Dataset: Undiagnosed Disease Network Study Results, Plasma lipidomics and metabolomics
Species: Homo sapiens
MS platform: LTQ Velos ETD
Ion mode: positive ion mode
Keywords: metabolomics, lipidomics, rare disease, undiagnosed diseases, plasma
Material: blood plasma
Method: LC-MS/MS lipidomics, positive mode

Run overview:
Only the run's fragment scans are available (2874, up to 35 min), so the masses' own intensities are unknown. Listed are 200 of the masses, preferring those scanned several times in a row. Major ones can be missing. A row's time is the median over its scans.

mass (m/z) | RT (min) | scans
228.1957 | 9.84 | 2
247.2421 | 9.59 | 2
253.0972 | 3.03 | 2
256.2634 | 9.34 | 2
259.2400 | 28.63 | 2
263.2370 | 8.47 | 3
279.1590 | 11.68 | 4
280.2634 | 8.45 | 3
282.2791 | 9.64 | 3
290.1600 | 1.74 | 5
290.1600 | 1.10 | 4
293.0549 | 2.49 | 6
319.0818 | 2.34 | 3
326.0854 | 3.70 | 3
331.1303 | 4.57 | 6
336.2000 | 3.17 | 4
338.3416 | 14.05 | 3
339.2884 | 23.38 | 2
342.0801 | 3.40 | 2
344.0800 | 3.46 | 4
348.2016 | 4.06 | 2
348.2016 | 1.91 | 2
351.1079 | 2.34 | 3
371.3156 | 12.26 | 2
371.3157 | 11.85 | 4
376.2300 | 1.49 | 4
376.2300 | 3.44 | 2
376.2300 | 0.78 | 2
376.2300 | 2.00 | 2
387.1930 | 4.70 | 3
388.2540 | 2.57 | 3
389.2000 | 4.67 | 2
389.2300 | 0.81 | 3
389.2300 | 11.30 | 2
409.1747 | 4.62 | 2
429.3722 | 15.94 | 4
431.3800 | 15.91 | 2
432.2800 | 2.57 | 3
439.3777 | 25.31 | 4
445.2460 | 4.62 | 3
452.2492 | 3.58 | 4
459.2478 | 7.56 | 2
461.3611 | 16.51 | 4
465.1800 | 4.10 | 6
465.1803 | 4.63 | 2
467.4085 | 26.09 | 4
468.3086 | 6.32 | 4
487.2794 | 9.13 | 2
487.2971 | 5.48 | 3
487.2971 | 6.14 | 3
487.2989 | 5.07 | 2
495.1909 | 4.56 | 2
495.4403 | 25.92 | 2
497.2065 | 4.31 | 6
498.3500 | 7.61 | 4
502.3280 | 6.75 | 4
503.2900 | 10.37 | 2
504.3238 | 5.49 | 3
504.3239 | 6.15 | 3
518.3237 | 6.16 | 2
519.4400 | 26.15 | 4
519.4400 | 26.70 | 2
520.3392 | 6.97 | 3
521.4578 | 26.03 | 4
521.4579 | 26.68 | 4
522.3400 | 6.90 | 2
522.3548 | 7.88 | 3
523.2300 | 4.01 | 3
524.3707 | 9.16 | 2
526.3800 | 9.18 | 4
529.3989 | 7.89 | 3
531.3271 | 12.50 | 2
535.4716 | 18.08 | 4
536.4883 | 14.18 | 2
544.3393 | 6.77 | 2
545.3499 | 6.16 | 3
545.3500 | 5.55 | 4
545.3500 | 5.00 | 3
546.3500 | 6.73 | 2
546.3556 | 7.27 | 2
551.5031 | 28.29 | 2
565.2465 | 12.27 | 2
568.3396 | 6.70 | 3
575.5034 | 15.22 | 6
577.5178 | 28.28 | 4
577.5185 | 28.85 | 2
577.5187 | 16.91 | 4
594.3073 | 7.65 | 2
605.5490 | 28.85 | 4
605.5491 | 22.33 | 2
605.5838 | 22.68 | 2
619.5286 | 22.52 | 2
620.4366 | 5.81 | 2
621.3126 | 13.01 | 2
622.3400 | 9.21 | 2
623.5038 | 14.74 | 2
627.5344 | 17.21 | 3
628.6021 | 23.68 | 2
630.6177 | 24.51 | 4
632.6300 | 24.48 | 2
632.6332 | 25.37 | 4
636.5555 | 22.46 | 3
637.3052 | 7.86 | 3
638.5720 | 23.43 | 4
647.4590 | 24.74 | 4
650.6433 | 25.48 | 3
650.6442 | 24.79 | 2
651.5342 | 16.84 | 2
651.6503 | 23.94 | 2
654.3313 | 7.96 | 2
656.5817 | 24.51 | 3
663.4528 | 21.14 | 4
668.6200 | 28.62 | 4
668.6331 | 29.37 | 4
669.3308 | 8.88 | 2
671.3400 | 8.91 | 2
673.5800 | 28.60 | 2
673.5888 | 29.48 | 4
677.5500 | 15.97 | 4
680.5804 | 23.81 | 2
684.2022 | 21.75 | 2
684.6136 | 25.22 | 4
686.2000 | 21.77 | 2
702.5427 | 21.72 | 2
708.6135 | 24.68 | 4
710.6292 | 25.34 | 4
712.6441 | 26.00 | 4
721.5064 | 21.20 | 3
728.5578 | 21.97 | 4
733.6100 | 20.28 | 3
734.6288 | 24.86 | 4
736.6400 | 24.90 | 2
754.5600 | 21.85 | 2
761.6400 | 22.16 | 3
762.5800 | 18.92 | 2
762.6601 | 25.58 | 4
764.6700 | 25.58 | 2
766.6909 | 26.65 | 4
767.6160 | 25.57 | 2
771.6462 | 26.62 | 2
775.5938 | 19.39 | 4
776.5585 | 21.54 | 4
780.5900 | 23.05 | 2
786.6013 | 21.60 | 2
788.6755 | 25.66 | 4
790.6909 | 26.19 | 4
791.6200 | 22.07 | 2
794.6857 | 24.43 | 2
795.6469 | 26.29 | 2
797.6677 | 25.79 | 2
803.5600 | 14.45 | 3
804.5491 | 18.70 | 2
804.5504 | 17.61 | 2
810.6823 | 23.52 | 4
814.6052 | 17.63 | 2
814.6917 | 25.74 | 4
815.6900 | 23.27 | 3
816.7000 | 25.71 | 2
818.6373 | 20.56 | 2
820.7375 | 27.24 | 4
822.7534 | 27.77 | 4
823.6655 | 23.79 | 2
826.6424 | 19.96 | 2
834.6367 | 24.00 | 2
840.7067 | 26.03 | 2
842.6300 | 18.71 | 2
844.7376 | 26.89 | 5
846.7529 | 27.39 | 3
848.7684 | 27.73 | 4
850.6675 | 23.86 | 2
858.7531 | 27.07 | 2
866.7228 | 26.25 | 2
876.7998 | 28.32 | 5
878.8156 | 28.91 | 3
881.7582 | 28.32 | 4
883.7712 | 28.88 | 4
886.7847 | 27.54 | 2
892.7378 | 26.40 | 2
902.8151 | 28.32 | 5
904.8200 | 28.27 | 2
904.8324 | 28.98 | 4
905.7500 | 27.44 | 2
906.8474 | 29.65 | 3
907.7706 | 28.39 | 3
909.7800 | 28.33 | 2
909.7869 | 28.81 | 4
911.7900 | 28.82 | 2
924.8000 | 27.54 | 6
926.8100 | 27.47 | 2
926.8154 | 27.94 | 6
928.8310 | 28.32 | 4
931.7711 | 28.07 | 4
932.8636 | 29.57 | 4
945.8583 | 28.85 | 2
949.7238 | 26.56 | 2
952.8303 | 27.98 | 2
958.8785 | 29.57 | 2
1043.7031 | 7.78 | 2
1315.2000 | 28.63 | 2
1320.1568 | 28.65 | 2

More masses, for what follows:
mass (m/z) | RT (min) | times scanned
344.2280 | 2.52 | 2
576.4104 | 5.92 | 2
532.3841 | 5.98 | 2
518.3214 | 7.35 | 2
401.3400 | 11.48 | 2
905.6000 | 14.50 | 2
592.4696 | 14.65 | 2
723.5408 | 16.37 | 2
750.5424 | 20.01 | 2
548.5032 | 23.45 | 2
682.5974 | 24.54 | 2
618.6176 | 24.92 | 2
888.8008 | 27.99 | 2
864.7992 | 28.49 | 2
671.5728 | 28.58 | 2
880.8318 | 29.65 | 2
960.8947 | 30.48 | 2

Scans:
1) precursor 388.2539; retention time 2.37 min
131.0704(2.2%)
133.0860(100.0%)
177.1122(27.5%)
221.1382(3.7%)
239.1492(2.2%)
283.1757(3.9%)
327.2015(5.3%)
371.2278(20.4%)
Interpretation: Best structure, with high confidence: Octaethylene glycol, OCCOCCOCCOCCOCCOCCOCCOCCO (C16H34O9, [M+NH4]+). Confidence 0.92.
Structure candidates for C16H34O9 [M+NH4]+, most likely first: 92% Octaethylene glycol, OCCOCCOCCOCCOCCOCCOCCOCCO; 8% something else
Peaks: 133.0860 = C6H13O3+ from *CCOCCOCCO; 177.1122 = C8H17O4+ from *CCOCCOCCOCCO; 327.2015 = C14H31O8+ from *OCCOCCOCCOCCOCCOCCOCCO; 371.2278 = C16H35O9+ (NH3 lost)

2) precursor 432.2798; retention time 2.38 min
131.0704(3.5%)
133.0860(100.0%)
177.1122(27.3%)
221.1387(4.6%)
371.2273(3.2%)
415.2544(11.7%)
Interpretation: Best structure, with high confidence: Nonaethylene glycol, OCCOCCOCCOCCOCCOCCOCCOCCOCCO (C18H38O10, [M+NH4]+). Confidence 0.92.
Structure candidates for C18H38O10 [M+NH4]+, most likely first: 92% Nonaethylene glycol, OCCOCCOCCOCCOCCOCCOCCOCCOCCO; 8% something else
Peaks: 133.0860 = C6H13O3+ from *CCOCCOCCO; 177.1122 = C8H17O4+ from *CCOCCOCCOCCO; 221.1387 = C10H21O5+ from *CCOCCOCCOCCOCCO; 415.2544 = C18H39O10+ (NH3 lost)

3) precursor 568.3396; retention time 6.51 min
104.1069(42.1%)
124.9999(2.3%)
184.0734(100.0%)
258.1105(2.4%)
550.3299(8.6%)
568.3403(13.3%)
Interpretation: Lipid: LPC 22:6 (C30H50NO7P, [M+H]+).
Peaks: 104.1069 = C5H14NO+; 184.0734 = C5H15NO4P+; 550.3299 = C30H49NO6P+ (H2O lost); 568.3403 = C30H51NO7P+ (precursor)

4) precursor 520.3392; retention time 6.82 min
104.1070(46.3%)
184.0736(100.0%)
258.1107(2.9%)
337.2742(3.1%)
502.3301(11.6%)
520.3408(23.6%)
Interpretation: Fragments are those of a lysophosphatidylcholine. Mass fits LPC 18:2, C26H50NO7P, as [M+H]+.
Peaks: 104.1070 = C5H14NO+; 184.0736 = C5H15NO4P+; 502.3301 = C26H49NO6P+ (H2O lost); 520.3408 = C26H51NO7P+ (precursor)

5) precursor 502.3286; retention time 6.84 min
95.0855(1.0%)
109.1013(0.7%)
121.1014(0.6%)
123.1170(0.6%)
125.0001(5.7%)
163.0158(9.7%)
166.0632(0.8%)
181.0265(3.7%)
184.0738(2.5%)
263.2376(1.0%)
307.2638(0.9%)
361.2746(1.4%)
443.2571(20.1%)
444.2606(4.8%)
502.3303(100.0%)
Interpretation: Probably LPC O-18:4, C26H48NO6P, as [M+H]+. Confidence 0.87.
Peaks: 95.0855 = C7H11+; 125.0001 = C2H6O4P+; 163.0158 = C5H8O4P+; 181.0265 = C5H10O5P+; 184.0738 = C5H15NO4P+; 263.2376 = C18H31O+; 307.2638 = C20H35O2+; 361.2746 = C23H37O3+; 443.2571 = C23H40O6P+ (C3H9N lost); 502.3303 = C26H49NO6P+ (precursor)

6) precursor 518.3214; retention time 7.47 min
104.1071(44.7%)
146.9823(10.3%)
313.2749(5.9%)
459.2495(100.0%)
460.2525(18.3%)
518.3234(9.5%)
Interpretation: Probably LPC 16:0, C24H50NO7P, as [M+Na]+. Confidence 0.72.
Peaks: 104.1071 = C5H14NO+; 146.9823 = C2H5NaO4P+; 313.2749 = C19H37O3+; 459.2495 = C21H41NaO7P+ (C3H9N lost); 518.3234 = C24H50NNaO7P+ (precursor)

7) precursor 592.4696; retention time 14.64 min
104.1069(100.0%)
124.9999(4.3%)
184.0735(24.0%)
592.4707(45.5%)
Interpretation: Lipid LPC O-24:1 (C32H66NO6P, [M+H]+); chains and positions are not fixed. Confidence 0.94.
Peaks: 104.1069 = C5H14NO+; 124.9999 = C2H6O4P+; 184.0735 = C5H15NO4P+; 592.4707 = C32H67NO6P+ (precursor)

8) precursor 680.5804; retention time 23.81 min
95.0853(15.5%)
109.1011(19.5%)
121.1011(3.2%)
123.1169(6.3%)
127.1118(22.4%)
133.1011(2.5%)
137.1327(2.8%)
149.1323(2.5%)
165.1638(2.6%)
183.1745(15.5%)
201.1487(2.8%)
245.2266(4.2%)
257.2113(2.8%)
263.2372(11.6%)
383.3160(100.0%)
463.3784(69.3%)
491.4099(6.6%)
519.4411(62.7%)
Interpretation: triacylglycerol; TG 38:2; C41H74O6; [M+NH4]+.
Peaks: 95.0853 = C7H11+; 109.1011 = C8H13+; 123.1169 = C9H15+; 127.1118 = C8H15O+; 183.1745 = C12H23O+; 245.2266 = C18H29+; 263.2372 = C18H31O+; 383.3160 = C23H43O4+; 463.3784 = C29H51O4+; 491.4099 = C31H55O4+; 519.4411 = C33H59O4+

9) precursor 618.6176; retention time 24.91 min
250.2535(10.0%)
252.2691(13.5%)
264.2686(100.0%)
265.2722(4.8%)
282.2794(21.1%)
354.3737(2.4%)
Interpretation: Fragments are those of a ceramide. Mass fits Cer 18:1;O2/23:0, C41H81NO3, as [M+H-H2O]+.
Peaks: 250.2535 = C17H32N+; 252.2691 = C17H34N+; 264.2686 = C18H34N+; 282.2794 = C18H36NO+

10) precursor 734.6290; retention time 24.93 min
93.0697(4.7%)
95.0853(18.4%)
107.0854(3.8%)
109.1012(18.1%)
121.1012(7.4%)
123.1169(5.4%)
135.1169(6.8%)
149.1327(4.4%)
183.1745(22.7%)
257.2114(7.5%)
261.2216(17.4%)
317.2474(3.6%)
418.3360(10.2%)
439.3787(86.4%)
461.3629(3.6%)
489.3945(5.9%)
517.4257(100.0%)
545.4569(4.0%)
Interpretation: [M+NH4]+ of TG 42:3, C45H80O6 (rule-based lipid annotation).
Peaks: 93.0697 = C7H9+; 95.0853 = C7H11+; 109.1012 = C8H13+; 121.1012 = C9H13+; 123.1169 = C9H15+; 135.1169 = C10H15+; 149.1327 = C11H17+; 183.1745 = C12H23O+; 257.2114 = C15H29O3+; 261.2216 = C18H29O+; 439.3787 = C27H51O4+; 489.3945 = C31H53O4+; 517.4257 = C33H57O4+; 545.4569 = C35H61O4+

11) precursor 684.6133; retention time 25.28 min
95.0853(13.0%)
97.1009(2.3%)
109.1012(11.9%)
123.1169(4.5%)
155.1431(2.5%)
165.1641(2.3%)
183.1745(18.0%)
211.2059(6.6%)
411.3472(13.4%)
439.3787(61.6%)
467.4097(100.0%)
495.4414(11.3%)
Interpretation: [M+NH4]+ of TG 38:0, C41H78O6 (rule-based lipid annotation).
Peaks: 95.0853 = C7H11+; 109.1012 = C8H13+; 123.1169 = C9H15+; 183.1745 = C12H23O+; 211.2059 = C14H27O+; 411.3472 = C25H47O4+; 439.3787 = C27H51O4+; 467.4097 = C29H55O4+; 495.4414 = C31H59O4+

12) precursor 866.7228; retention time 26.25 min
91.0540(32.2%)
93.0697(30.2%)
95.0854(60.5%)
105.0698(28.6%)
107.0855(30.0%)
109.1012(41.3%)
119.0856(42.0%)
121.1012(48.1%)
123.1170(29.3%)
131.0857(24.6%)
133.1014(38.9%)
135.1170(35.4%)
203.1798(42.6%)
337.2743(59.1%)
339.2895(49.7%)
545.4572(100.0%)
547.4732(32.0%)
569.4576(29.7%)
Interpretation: triacylglycerol; TG 52:7; C55H92O6; [M+NH4]+.
Peaks: 91.0540 = C7H7+; 93.0697 = C7H9+; 95.0854 = C7H11+; 105.0698 = C8H9+; 107.0855 = C8H11+; 109.1012 = C8H13+; 119.0856 = C9H11+; 121.1012 = C9H13+; 123.1170 = C9H15+; 131.0857 = C10H11+; 133.1014 = C10H13+; 135.1170 = C10H15+; 203.1798 = C15H23+; 337.2743 = C21H37O3+; 339.2895 = C21H39O3+; 545.4572 = C35H61O4+; 547.4732 = C35H63O4+; 569.4576 = C37H61O4+

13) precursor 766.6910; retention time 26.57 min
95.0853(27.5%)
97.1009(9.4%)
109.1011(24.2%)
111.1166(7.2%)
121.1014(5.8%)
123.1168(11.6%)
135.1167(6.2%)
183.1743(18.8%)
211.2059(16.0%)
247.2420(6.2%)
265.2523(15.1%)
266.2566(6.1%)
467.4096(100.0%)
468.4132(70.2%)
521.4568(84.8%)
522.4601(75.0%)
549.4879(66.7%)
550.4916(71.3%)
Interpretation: Level 3: TG 44:1 | C47H88O6 | [M+NH4]+.
Peaks: 95.0853 = C7H11+; 97.1009 = C7H13+; 109.1011 = C8H13+; 111.1166 = C8H15+; 121.1014 = C9H13+; 123.1168 = C9H15+; 135.1167 = C10H15+; 183.1743 = C12H23O+; 211.2059 = C14H27O+; 247.2420 = C18H31+; 265.2523 = C18H33O+; 467.4096 = C29H55O4+; 521.4568 = C33H61O4+; 549.4879 = C35H65O4+

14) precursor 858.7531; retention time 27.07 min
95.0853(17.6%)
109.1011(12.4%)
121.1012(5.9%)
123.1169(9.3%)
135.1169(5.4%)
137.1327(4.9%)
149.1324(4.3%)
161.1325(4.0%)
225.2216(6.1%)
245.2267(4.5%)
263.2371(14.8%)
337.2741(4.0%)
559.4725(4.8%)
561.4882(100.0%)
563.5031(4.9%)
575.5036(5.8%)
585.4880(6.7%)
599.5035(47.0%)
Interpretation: [M+NH4]+ of TG 51:4, C54H96O6 (rule-based lipid annotation).
Peaks: 95.0853 = C7H11+; 109.1011 = C8H13+; 121.1012 = C9H13+; 123.1169 = C9H15+; 135.1169 = C10H15+; 137.1327 = C10H17+; 149.1324 = C11H17+; 225.2216 = C15H29O+; 245.2267 = C18H29+; 263.2371 = C18H31O+; 337.2741 = C21H37O3+; 559.4725 = C36H63O4+; 561.4882 = C36H65O4+; 563.5031 = C36H67O4+; 575.5036 = C37H67O4+; 585.4880 = C38H65O4+; 599.5035 = C39H67O4+

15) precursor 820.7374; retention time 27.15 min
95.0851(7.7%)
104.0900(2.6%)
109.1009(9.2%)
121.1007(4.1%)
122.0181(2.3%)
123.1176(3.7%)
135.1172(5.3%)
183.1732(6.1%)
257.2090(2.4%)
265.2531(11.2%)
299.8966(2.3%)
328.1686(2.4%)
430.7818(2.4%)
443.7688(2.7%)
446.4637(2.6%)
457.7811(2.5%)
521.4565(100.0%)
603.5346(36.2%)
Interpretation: triacylglycerol; TG 48:2; C51H94O6; [M+NH4]+.
Peaks: 95.0851 = C7H11+; 109.1009 = C8H13+; 121.1007 = C9H13+; 135.1172 = C10H15+; 265.2531 = C18H33O+; 521.4565 = C33H61O4+; 603.5346 = C39H71O4+

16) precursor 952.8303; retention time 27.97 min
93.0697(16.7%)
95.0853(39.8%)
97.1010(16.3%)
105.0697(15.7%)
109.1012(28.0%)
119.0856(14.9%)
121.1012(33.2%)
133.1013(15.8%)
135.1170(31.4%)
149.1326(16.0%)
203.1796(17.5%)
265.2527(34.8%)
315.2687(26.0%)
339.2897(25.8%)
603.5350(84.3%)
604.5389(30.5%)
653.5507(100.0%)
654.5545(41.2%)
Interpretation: [M+NH4]+ of TG 58:6, C61H106O6 (rule-based lipid annotation).
Peaks: 93.0697 = C7H9+; 95.0853 = C7H11+; 97.1010 = C7H13+; 105.0697 = C8H9+; 109.1012 = C8H13+; 119.0856 = C9H11+; 121.1012 = C9H13+; 133.1013 = C10H13+; 135.1170 = C10H15+; 149.1326 = C11H17+; 203.1796 = C15H23+; 265.2527 = C18H33O+; 315.2687 = C22H35O+; 339.2897 = C21H39O3+; 603.5350 = C39H71O4+; 653.5507 = C43H73O4+

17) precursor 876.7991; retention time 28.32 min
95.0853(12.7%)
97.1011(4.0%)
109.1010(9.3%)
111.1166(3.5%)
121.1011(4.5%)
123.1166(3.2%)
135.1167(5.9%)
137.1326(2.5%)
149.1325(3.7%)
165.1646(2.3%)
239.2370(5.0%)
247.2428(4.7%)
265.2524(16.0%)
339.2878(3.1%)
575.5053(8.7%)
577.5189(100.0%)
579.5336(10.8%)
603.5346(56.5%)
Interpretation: [M+NH4]+ of TG 52:2, C55H102O6 (rule-based lipid annotation).
Peaks: 95.0853 = C7H11+; 109.1010 = C8H13+; 121.1011 = C9H13+; 135.1167 = C10H15+; 239.2370 = C16H31O+; 247.2428 = C18H31+; 265.2524 = C18H33O+; 575.5053 = C37H67O4+; 577.5189 = C37H69O4+; 579.5336 = C37H71O4+; 603.5346 = C39H71O4+

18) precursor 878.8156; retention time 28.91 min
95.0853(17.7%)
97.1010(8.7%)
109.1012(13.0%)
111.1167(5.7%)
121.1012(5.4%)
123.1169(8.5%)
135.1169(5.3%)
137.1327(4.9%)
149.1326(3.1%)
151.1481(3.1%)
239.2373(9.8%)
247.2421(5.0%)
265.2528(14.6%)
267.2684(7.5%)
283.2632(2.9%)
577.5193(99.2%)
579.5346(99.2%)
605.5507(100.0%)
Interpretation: [M+NH4]+ of TG 52:1, C55H104O6 (rule-based lipid annotation).
Peaks: 95.0853 = C7H11+; 97.1010 = C7H13+; 109.1012 = C8H13+; 111.1167 = C8H15+; 121.1012 = C9H13+; 123.1169 = C9H15+; 135.1169 = C10H15+; 137.1327 = C10H17+; 239.2373 = C16H31O+; 247.2421 = C18H31+; 265.2528 = C18H33O+; 267.2684 = C18H35O+; 577.5193 = C37H69O4+; 579.5346 = C37H71O4+; 605.5507 = C39H73O4+

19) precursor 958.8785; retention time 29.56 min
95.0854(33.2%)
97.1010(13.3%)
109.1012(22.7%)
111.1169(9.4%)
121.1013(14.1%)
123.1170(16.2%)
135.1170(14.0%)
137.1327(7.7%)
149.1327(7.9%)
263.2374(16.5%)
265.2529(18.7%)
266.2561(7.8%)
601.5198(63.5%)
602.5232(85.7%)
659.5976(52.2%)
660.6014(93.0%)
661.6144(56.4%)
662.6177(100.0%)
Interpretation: Level 3: TG 58:3 | C61H112O6 | [M+NH4]+.
Peaks: 95.0854 = C7H11+; 97.1010 = C7H13+; 109.1012 = C8H13+; 111.1169 = C8H15+; 121.1013 = C9H13+; 123.1170 = C9H15+; 135.1170 = C10H15+; 137.1327 = C10H17+; 149.1327 = C11H17+; 263.2374 = C18H31O+; 265.2529 = C18H33O+; 601.5198 = C39H69O4+; 659.5976 = C43H79O4+; 661.6144 = C43H81O4+

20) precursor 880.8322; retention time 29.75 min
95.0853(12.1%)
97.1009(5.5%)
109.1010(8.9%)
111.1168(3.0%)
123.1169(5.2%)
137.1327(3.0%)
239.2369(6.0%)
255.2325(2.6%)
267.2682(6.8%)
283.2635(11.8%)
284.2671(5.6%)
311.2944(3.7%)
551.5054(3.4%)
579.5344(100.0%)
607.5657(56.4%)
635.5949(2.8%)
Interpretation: Lipid: TG 52:0 (C55H106O6, [M+NH4]+). Only the total of carbons and double bonds is known.
Peaks: 95.0853 = C7H11+; 97.1009 = C7H13+; 109.1010 = C8H13+; 123.1169 = C9H15+; 239.2369 = C16H31O+; 267.2682 = C18H35O+; 283.2635 = C18H35O2+; 579.5344 = C37H71O4+; 607.5657 = C39H75O4+

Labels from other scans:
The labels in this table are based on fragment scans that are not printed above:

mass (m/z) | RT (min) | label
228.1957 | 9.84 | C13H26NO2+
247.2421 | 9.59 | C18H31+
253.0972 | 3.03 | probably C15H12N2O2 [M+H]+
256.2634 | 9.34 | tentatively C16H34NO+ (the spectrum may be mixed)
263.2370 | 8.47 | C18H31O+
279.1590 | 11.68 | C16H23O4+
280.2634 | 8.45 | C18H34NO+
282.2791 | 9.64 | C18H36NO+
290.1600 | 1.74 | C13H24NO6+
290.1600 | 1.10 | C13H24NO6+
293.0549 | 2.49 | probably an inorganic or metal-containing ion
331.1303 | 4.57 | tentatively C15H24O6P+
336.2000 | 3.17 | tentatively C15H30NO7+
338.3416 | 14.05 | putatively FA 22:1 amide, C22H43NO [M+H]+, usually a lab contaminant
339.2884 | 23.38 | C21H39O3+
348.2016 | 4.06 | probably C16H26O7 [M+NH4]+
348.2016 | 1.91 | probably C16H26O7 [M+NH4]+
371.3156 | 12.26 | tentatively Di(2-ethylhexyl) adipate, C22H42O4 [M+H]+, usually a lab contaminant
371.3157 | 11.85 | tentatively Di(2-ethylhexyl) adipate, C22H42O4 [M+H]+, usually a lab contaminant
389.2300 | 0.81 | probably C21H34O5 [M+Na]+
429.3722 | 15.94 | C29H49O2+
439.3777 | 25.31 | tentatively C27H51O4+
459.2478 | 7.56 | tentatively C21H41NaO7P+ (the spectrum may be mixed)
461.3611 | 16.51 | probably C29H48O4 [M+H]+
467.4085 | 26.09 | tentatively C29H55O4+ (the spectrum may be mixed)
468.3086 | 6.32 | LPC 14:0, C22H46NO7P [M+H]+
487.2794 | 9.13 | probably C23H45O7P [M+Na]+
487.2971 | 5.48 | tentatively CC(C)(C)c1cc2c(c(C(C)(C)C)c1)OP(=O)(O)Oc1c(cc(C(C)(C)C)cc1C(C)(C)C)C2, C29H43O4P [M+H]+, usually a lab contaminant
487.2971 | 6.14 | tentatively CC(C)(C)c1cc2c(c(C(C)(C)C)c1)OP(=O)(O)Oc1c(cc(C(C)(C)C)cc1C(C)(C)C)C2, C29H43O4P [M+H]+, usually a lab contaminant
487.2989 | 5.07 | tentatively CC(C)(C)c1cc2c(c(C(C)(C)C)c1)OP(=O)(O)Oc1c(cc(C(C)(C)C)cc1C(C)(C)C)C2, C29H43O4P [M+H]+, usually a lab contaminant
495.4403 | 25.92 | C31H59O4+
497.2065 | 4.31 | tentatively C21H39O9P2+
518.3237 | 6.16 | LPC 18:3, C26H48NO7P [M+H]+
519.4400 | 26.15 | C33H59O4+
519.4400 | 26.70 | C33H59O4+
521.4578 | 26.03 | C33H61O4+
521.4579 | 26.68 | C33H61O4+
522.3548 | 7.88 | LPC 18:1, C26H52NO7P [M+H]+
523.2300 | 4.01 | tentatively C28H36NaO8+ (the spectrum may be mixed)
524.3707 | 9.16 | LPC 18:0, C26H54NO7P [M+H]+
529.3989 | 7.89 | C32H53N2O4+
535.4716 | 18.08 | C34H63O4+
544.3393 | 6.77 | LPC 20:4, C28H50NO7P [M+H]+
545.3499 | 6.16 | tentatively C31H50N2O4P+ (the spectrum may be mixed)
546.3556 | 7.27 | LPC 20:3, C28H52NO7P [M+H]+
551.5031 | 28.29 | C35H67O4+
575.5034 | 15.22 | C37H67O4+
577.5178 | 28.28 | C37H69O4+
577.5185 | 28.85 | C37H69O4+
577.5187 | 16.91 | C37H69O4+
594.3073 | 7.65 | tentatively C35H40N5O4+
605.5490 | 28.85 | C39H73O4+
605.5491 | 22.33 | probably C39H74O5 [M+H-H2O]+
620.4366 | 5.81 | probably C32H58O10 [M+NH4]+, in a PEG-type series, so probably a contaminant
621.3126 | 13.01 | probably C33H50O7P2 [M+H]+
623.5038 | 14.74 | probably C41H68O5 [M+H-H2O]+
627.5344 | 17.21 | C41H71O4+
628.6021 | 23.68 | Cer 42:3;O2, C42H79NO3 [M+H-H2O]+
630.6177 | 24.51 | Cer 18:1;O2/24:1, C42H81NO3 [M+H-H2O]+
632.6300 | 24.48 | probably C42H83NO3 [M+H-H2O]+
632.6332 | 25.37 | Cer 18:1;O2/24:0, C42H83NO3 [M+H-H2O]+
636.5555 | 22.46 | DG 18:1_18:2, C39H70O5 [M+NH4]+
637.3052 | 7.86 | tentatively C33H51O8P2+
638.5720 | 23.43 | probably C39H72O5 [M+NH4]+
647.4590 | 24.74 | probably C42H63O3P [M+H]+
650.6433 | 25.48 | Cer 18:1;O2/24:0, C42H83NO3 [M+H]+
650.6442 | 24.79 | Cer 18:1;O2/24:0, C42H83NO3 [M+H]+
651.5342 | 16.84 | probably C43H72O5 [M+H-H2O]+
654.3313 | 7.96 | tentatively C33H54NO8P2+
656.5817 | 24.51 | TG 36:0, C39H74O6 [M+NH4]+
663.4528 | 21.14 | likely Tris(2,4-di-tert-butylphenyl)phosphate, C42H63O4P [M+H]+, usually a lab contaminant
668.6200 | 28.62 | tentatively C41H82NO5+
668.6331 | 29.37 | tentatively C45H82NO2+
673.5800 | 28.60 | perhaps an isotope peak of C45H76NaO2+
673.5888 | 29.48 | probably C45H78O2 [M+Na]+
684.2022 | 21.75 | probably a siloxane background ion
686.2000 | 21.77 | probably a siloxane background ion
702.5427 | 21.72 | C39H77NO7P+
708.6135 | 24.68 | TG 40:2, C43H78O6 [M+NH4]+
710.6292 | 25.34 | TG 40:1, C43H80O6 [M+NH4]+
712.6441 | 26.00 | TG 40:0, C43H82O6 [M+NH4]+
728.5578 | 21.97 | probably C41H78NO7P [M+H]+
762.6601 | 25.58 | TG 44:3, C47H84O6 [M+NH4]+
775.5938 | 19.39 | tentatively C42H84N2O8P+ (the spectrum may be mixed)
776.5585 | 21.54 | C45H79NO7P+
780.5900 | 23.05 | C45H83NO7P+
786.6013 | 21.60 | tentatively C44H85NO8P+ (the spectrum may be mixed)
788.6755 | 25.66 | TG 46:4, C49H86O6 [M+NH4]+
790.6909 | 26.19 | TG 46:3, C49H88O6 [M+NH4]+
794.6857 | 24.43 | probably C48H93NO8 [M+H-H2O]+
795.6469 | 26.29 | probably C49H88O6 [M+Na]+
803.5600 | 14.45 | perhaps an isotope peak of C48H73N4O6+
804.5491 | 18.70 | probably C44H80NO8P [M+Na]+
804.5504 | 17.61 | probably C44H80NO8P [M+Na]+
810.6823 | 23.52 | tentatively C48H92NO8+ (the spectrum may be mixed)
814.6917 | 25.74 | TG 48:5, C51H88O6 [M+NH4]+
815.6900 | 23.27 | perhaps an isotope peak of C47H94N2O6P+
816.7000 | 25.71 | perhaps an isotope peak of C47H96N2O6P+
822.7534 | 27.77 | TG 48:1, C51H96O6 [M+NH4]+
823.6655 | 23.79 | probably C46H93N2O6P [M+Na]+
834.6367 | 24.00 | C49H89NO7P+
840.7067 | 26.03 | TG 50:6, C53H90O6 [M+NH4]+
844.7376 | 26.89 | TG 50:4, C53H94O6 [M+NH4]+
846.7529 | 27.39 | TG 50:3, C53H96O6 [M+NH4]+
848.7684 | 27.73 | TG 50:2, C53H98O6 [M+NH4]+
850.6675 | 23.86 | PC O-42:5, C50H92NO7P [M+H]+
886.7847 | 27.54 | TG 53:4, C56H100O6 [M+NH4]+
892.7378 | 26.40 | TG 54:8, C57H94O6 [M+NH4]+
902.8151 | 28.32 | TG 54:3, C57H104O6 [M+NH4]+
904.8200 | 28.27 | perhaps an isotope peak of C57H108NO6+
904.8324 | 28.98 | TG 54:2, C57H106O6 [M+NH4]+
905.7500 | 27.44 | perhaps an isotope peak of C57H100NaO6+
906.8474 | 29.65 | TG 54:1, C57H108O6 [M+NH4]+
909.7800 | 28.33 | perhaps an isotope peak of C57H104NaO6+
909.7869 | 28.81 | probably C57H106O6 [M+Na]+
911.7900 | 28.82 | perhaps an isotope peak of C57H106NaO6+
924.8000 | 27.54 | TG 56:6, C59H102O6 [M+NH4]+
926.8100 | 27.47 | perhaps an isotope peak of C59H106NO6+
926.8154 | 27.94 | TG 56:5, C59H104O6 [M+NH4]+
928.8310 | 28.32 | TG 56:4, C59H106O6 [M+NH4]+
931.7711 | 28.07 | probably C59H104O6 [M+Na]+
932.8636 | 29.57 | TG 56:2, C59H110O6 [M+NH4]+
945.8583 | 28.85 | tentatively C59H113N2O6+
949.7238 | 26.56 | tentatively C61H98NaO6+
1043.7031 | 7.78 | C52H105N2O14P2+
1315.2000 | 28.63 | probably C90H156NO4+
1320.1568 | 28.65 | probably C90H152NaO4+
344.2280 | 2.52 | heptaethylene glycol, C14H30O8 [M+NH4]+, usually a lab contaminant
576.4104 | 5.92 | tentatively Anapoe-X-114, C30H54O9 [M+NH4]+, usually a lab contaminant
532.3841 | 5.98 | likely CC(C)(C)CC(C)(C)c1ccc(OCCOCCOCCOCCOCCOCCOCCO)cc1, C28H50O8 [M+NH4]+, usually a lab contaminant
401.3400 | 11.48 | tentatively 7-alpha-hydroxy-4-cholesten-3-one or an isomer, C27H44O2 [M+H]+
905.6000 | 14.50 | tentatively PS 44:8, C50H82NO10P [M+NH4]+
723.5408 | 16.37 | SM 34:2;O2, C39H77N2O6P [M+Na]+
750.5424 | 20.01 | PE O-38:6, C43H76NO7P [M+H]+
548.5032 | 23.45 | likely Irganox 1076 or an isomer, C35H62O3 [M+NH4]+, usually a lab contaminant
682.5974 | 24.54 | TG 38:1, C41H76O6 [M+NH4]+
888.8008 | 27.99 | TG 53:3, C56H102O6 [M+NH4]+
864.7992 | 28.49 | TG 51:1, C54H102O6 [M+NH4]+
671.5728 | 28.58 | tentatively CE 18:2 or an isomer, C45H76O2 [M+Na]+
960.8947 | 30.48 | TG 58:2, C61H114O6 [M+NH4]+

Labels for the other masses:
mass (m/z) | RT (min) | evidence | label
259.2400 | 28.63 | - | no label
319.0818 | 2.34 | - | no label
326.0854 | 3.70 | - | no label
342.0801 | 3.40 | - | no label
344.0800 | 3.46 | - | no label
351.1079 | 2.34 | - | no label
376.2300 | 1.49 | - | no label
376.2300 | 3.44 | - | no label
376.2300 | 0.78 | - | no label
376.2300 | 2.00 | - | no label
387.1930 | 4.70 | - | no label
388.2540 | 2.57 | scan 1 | Octaethylene glycol, C16H34O9 [M+NH4]+, usually a lab contaminant
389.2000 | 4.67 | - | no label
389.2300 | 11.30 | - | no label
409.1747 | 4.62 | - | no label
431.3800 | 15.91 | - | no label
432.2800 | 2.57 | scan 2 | Nonaethylene glycol, C18H38O10 [M+NH4]+, usually a lab contaminant
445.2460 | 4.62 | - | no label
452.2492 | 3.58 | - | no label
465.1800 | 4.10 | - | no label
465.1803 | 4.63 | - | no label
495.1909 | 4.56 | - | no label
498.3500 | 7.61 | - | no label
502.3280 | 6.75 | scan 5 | likely LPC O-18:4, C26H48NO6P [M+H]+
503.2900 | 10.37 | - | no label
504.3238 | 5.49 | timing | probably [M+NH4]+ of the molecule that gives 487.2971 (C29H43O4P), usually a lab contaminant
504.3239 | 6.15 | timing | probably [M+NH4]+ of the molecule that gives 487.2971 (C29H43O4P), usually a lab contaminant
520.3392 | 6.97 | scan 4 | LPC 18:2, C26H50NO7P [M+H]+
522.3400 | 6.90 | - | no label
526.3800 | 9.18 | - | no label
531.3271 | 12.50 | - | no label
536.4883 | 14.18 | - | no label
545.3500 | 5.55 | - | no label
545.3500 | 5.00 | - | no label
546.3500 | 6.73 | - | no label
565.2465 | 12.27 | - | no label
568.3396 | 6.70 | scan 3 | LPC 22:6, C30H50NO7P [M+H]+
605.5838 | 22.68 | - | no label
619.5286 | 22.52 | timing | probably [M+H]+ of the molecule that gives 636.5555 (DG 18:1_18:2)
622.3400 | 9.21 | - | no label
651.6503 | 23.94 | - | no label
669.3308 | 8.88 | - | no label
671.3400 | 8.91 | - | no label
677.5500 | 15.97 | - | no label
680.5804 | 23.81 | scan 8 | TG 38:2, C41H74O6 [M+NH4]+
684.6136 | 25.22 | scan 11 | TG 38:0, C41H78O6 [M+NH4]+
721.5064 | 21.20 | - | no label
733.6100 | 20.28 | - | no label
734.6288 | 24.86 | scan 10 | TG 42:3, C45H80O6 [M+NH4]+
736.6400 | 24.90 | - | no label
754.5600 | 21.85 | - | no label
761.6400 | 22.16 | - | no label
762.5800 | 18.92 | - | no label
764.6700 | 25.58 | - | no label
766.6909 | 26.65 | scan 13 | TG 44:1, C47H88O6 [M+NH4]+
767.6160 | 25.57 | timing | probably [M+Na]+ of the molecule that gives 762.6601 (TG 44:3)
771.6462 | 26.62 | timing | probably [M+Na]+ of the molecule that gives 766.6909 (TG 44:1)
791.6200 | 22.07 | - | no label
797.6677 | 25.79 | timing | probably [M+H]+ of the molecule that gives 814.6917 (TG 48:5)
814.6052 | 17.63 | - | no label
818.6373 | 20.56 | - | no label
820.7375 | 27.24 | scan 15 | TG 48:2, C51H94O6 [M+NH4]+
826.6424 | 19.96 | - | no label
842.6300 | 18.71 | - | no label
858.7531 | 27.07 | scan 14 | TG 51:4, C54H96O6 [M+NH4]+
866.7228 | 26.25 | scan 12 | TG 52:7, C55H92O6 [M+NH4]+
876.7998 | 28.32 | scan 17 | TG 52:2, C55H102O6 [M+NH4]+
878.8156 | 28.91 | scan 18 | TG 52:1, C55H104O6 [M+NH4]+
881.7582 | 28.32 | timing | probably [M+Na]+ of the molecule that gives 876.7998 (TG 52:2)
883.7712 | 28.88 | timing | probably [M+Na]+ of the molecule that gives 878.8156 (TG 52:1)
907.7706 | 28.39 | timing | probably [M+Na]+ of the molecule that gives 902.8151 (TG 54:3)
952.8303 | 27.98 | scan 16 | TG 58:6, C61H106O6 [M+NH4]+
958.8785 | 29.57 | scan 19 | TG 58:3, C61H112O6 [M+NH4]+
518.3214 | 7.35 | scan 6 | likely LPC 16:0, C24H50NO7P [M+Na]+
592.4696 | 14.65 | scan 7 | LPC O-24:1, C32H66NO6P [M+H]+
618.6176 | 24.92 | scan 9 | Cer 18:1;O2/23:0, C41H81NO3 [M+H-H2O]+
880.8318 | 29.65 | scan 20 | TG 52:0, C55H106O6 [M+NH4]+

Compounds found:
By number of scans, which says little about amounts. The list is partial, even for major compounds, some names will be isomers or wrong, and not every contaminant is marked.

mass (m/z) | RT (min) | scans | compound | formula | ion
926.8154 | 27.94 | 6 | TG 56:5 | C59H104O6 | [M+NH4]+
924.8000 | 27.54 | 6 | TG 56:6 | C59H102O6 | [M+NH4]+
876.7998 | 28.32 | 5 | TG 52:2 | C55H102O6 | [M+NH4]+
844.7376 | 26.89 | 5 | TG 50:4 | C53H94O6 | [M+NH4]+
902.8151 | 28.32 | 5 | TG 54:3 | C57H104O6 | [M+NH4]+
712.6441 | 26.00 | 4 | TG 40:0 | C43H82O6 | [M+NH4]+
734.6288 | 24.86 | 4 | TG 42:3 | C45H80O6 | [M+NH4]+
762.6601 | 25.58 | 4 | TG 44:3 | C47H84O6 | [M+NH4]+
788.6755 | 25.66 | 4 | TG 46:4 | C49H86O6 | [M+NH4]+
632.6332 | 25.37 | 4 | Cer 18:1;O2/24:0 | C42H83NO3 | [M+H-H2O]+
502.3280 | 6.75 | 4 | likely LPC O-18:4 | C26H48NO6P | [M+H]+
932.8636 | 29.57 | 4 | TG 56:2 | C59H110O6 | [M+NH4]+
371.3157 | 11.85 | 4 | tentatively Di(2-ethylhexyl) adipate, usually a lab contaminant | C22H42O4 | [M+H]+
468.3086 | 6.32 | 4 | LPC 14:0 | C22H46NO7P | [M+H]+
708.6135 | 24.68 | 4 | TG 40:2 | C43H78O6 | [M+NH4]+
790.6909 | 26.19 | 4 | TG 46:3 | C49H88O6 | [M+NH4]+
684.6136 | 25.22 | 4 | TG 38:0 | C41H78O6 | [M+NH4]+
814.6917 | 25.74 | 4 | TG 48:5 | C51H88O6 | [M+NH4]+
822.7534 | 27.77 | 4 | TG 48:1 | C51H96O6 | [M+NH4]+
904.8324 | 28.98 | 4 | TG 54:2 | C57H106O6 | [M+NH4]+
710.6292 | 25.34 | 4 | TG 40:1 | C43H80O6 | [M+NH4]+
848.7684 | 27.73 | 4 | TG 50:2 | C53H98O6 | [M+NH4]+
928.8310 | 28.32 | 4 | TG 56:4 | C59H106O6 | [M+NH4]+
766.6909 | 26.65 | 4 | TG 44:1 | C47H88O6 | [M+NH4]+
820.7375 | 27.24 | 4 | TG 48:2 | C51H94O6 | [M+NH4]+
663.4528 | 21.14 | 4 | likely Tris(2,4-di-tert-butylphenyl)phosphate, usually a lab contaminant | C42H63O4P | [M+H]+
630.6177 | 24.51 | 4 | Cer 18:1;O2/24:1 | C42H81NO3 | [M+H-H2O]+
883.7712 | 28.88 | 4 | TG 52:1 | C55H104O6 | probably [M+Na]+
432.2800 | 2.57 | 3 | Nonaethylene glycol, usually a lab contaminant | C18H38O10 | [M+NH4]+
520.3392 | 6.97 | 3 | LPC 18:2 | C26H50NO7P | [M+H]+
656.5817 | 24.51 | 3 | TG 36:0 | C39H74O6 | [M+NH4]+
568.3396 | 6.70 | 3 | LPC 22:6 | C30H50NO7P | [M+H]+
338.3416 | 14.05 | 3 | putatively FA 22:1 amide, usually a lab contaminant | C22H43NO | [M+H]+
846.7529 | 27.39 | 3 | TG 50:3 | C53H96O6 | [M+NH4]+
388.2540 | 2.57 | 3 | Octaethylene glycol, usually a lab contaminant | C16H34O9 | [M+NH4]+
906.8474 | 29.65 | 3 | TG 54:1 | C57H108O6 | [M+NH4]+
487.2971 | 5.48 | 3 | tentatively CC(C)(C)c1cc2c(c(C(C)(C)C)c1)OP(=O)(O)Oc1c(cc(C(C)(C)C)cc1C(C)(C)C)C2, usually a lab contaminant | C29H43O4P | [M+H]+
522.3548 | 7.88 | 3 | LPC 18:1 | C26H52NO7P | [M+H]+
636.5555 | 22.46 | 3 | DG 18:1_18:2 | C39H70O5 | [M+NH4]+
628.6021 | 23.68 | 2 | Cer 42:3;O2 | C42H79NO3 | [M+H-H2O]+
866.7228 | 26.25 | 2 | TG 52:7 | C55H92O6 | [M+NH4]+
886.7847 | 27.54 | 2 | TG 53:4 | C56H100O6 | [M+NH4]+
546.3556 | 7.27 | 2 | LPC 20:3 | C28H52NO7P | [M+H]+
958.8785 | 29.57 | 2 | TG 58:3 | C61H112O6 | [M+NH4]+
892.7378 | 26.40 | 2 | TG 54:8 | C57H94O6 | [M+NH4]+
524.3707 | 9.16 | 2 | LPC 18:0 | C26H54NO7P | [M+H]+
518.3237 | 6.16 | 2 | LPC 18:3 | C26H48NO7P | [M+H]+
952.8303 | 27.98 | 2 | TG 58:6 | C61H106O6 | [M+NH4]+
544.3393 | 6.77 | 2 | LPC 20:4 | C28H50NO7P | [M+H]+
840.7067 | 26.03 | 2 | TG 50:6 | C53H90O6 | [M+NH4]+
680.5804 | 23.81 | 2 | TG 38:2 | C41H74O6 | [M+NH4]+
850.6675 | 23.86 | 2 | PC O-42:5 | C50H92NO7P | [M+H]+
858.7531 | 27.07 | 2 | TG 51:4 | C54H96O6 | [M+NH4]+
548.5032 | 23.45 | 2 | likely Irganox 1076 or an isomer, usually a lab contaminant | C35H62O3 | [M+NH4]+
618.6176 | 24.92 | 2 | Cer 18:1;O2/23:0 | C41H81NO3 | [M+H-H2O]+
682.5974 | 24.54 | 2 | TG 38:1 | C41H76O6 | [M+NH4]+
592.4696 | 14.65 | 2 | LPC O-24:1 | C32H66NO6P | [M+H]+
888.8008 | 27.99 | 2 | TG 53:3 | C56H102O6 | [M+NH4]+
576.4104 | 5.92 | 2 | tentatively Anapoe-X-114, usually a lab contaminant | C30H54O9 | [M+NH4]+
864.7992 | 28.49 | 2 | TG 51:1 | C54H102O6 | [M+NH4]+
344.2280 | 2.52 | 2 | heptaethylene glycol, usually a lab contaminant | C14H30O8 | [M+NH4]+
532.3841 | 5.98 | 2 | likely CC(C)(C)CC(C)(C)c1ccc(OCCOCCOCCOCCOCCOCCOCCO)cc1, usually a lab contaminant | C28H50O8 | [M+NH4]+
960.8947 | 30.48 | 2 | TG 58:2 | C61H114O6 | [M+NH4]+
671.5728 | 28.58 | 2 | tentatively CE 18:2 or an isomer | C45H76O2 | [M+Na]+
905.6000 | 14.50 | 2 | tentatively PS 44:8 | C50H82NO10P | [M+NH4]+
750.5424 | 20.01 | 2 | PE O-38:6 | C43H76NO7P | [M+H]+
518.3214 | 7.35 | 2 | likely LPC 16:0 | C24H50NO7P | [M+Na]+
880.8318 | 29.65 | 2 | TG 52:0 | C55H106O6 | [M+NH4]+
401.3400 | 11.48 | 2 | tentatively 7-alpha-hydroxy-4-cholesten-3-one or an isomer | C27H44O2 | [M+H]+
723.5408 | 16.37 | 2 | SM 34:2;O2 | C39H77N2O6P | [M+Na]+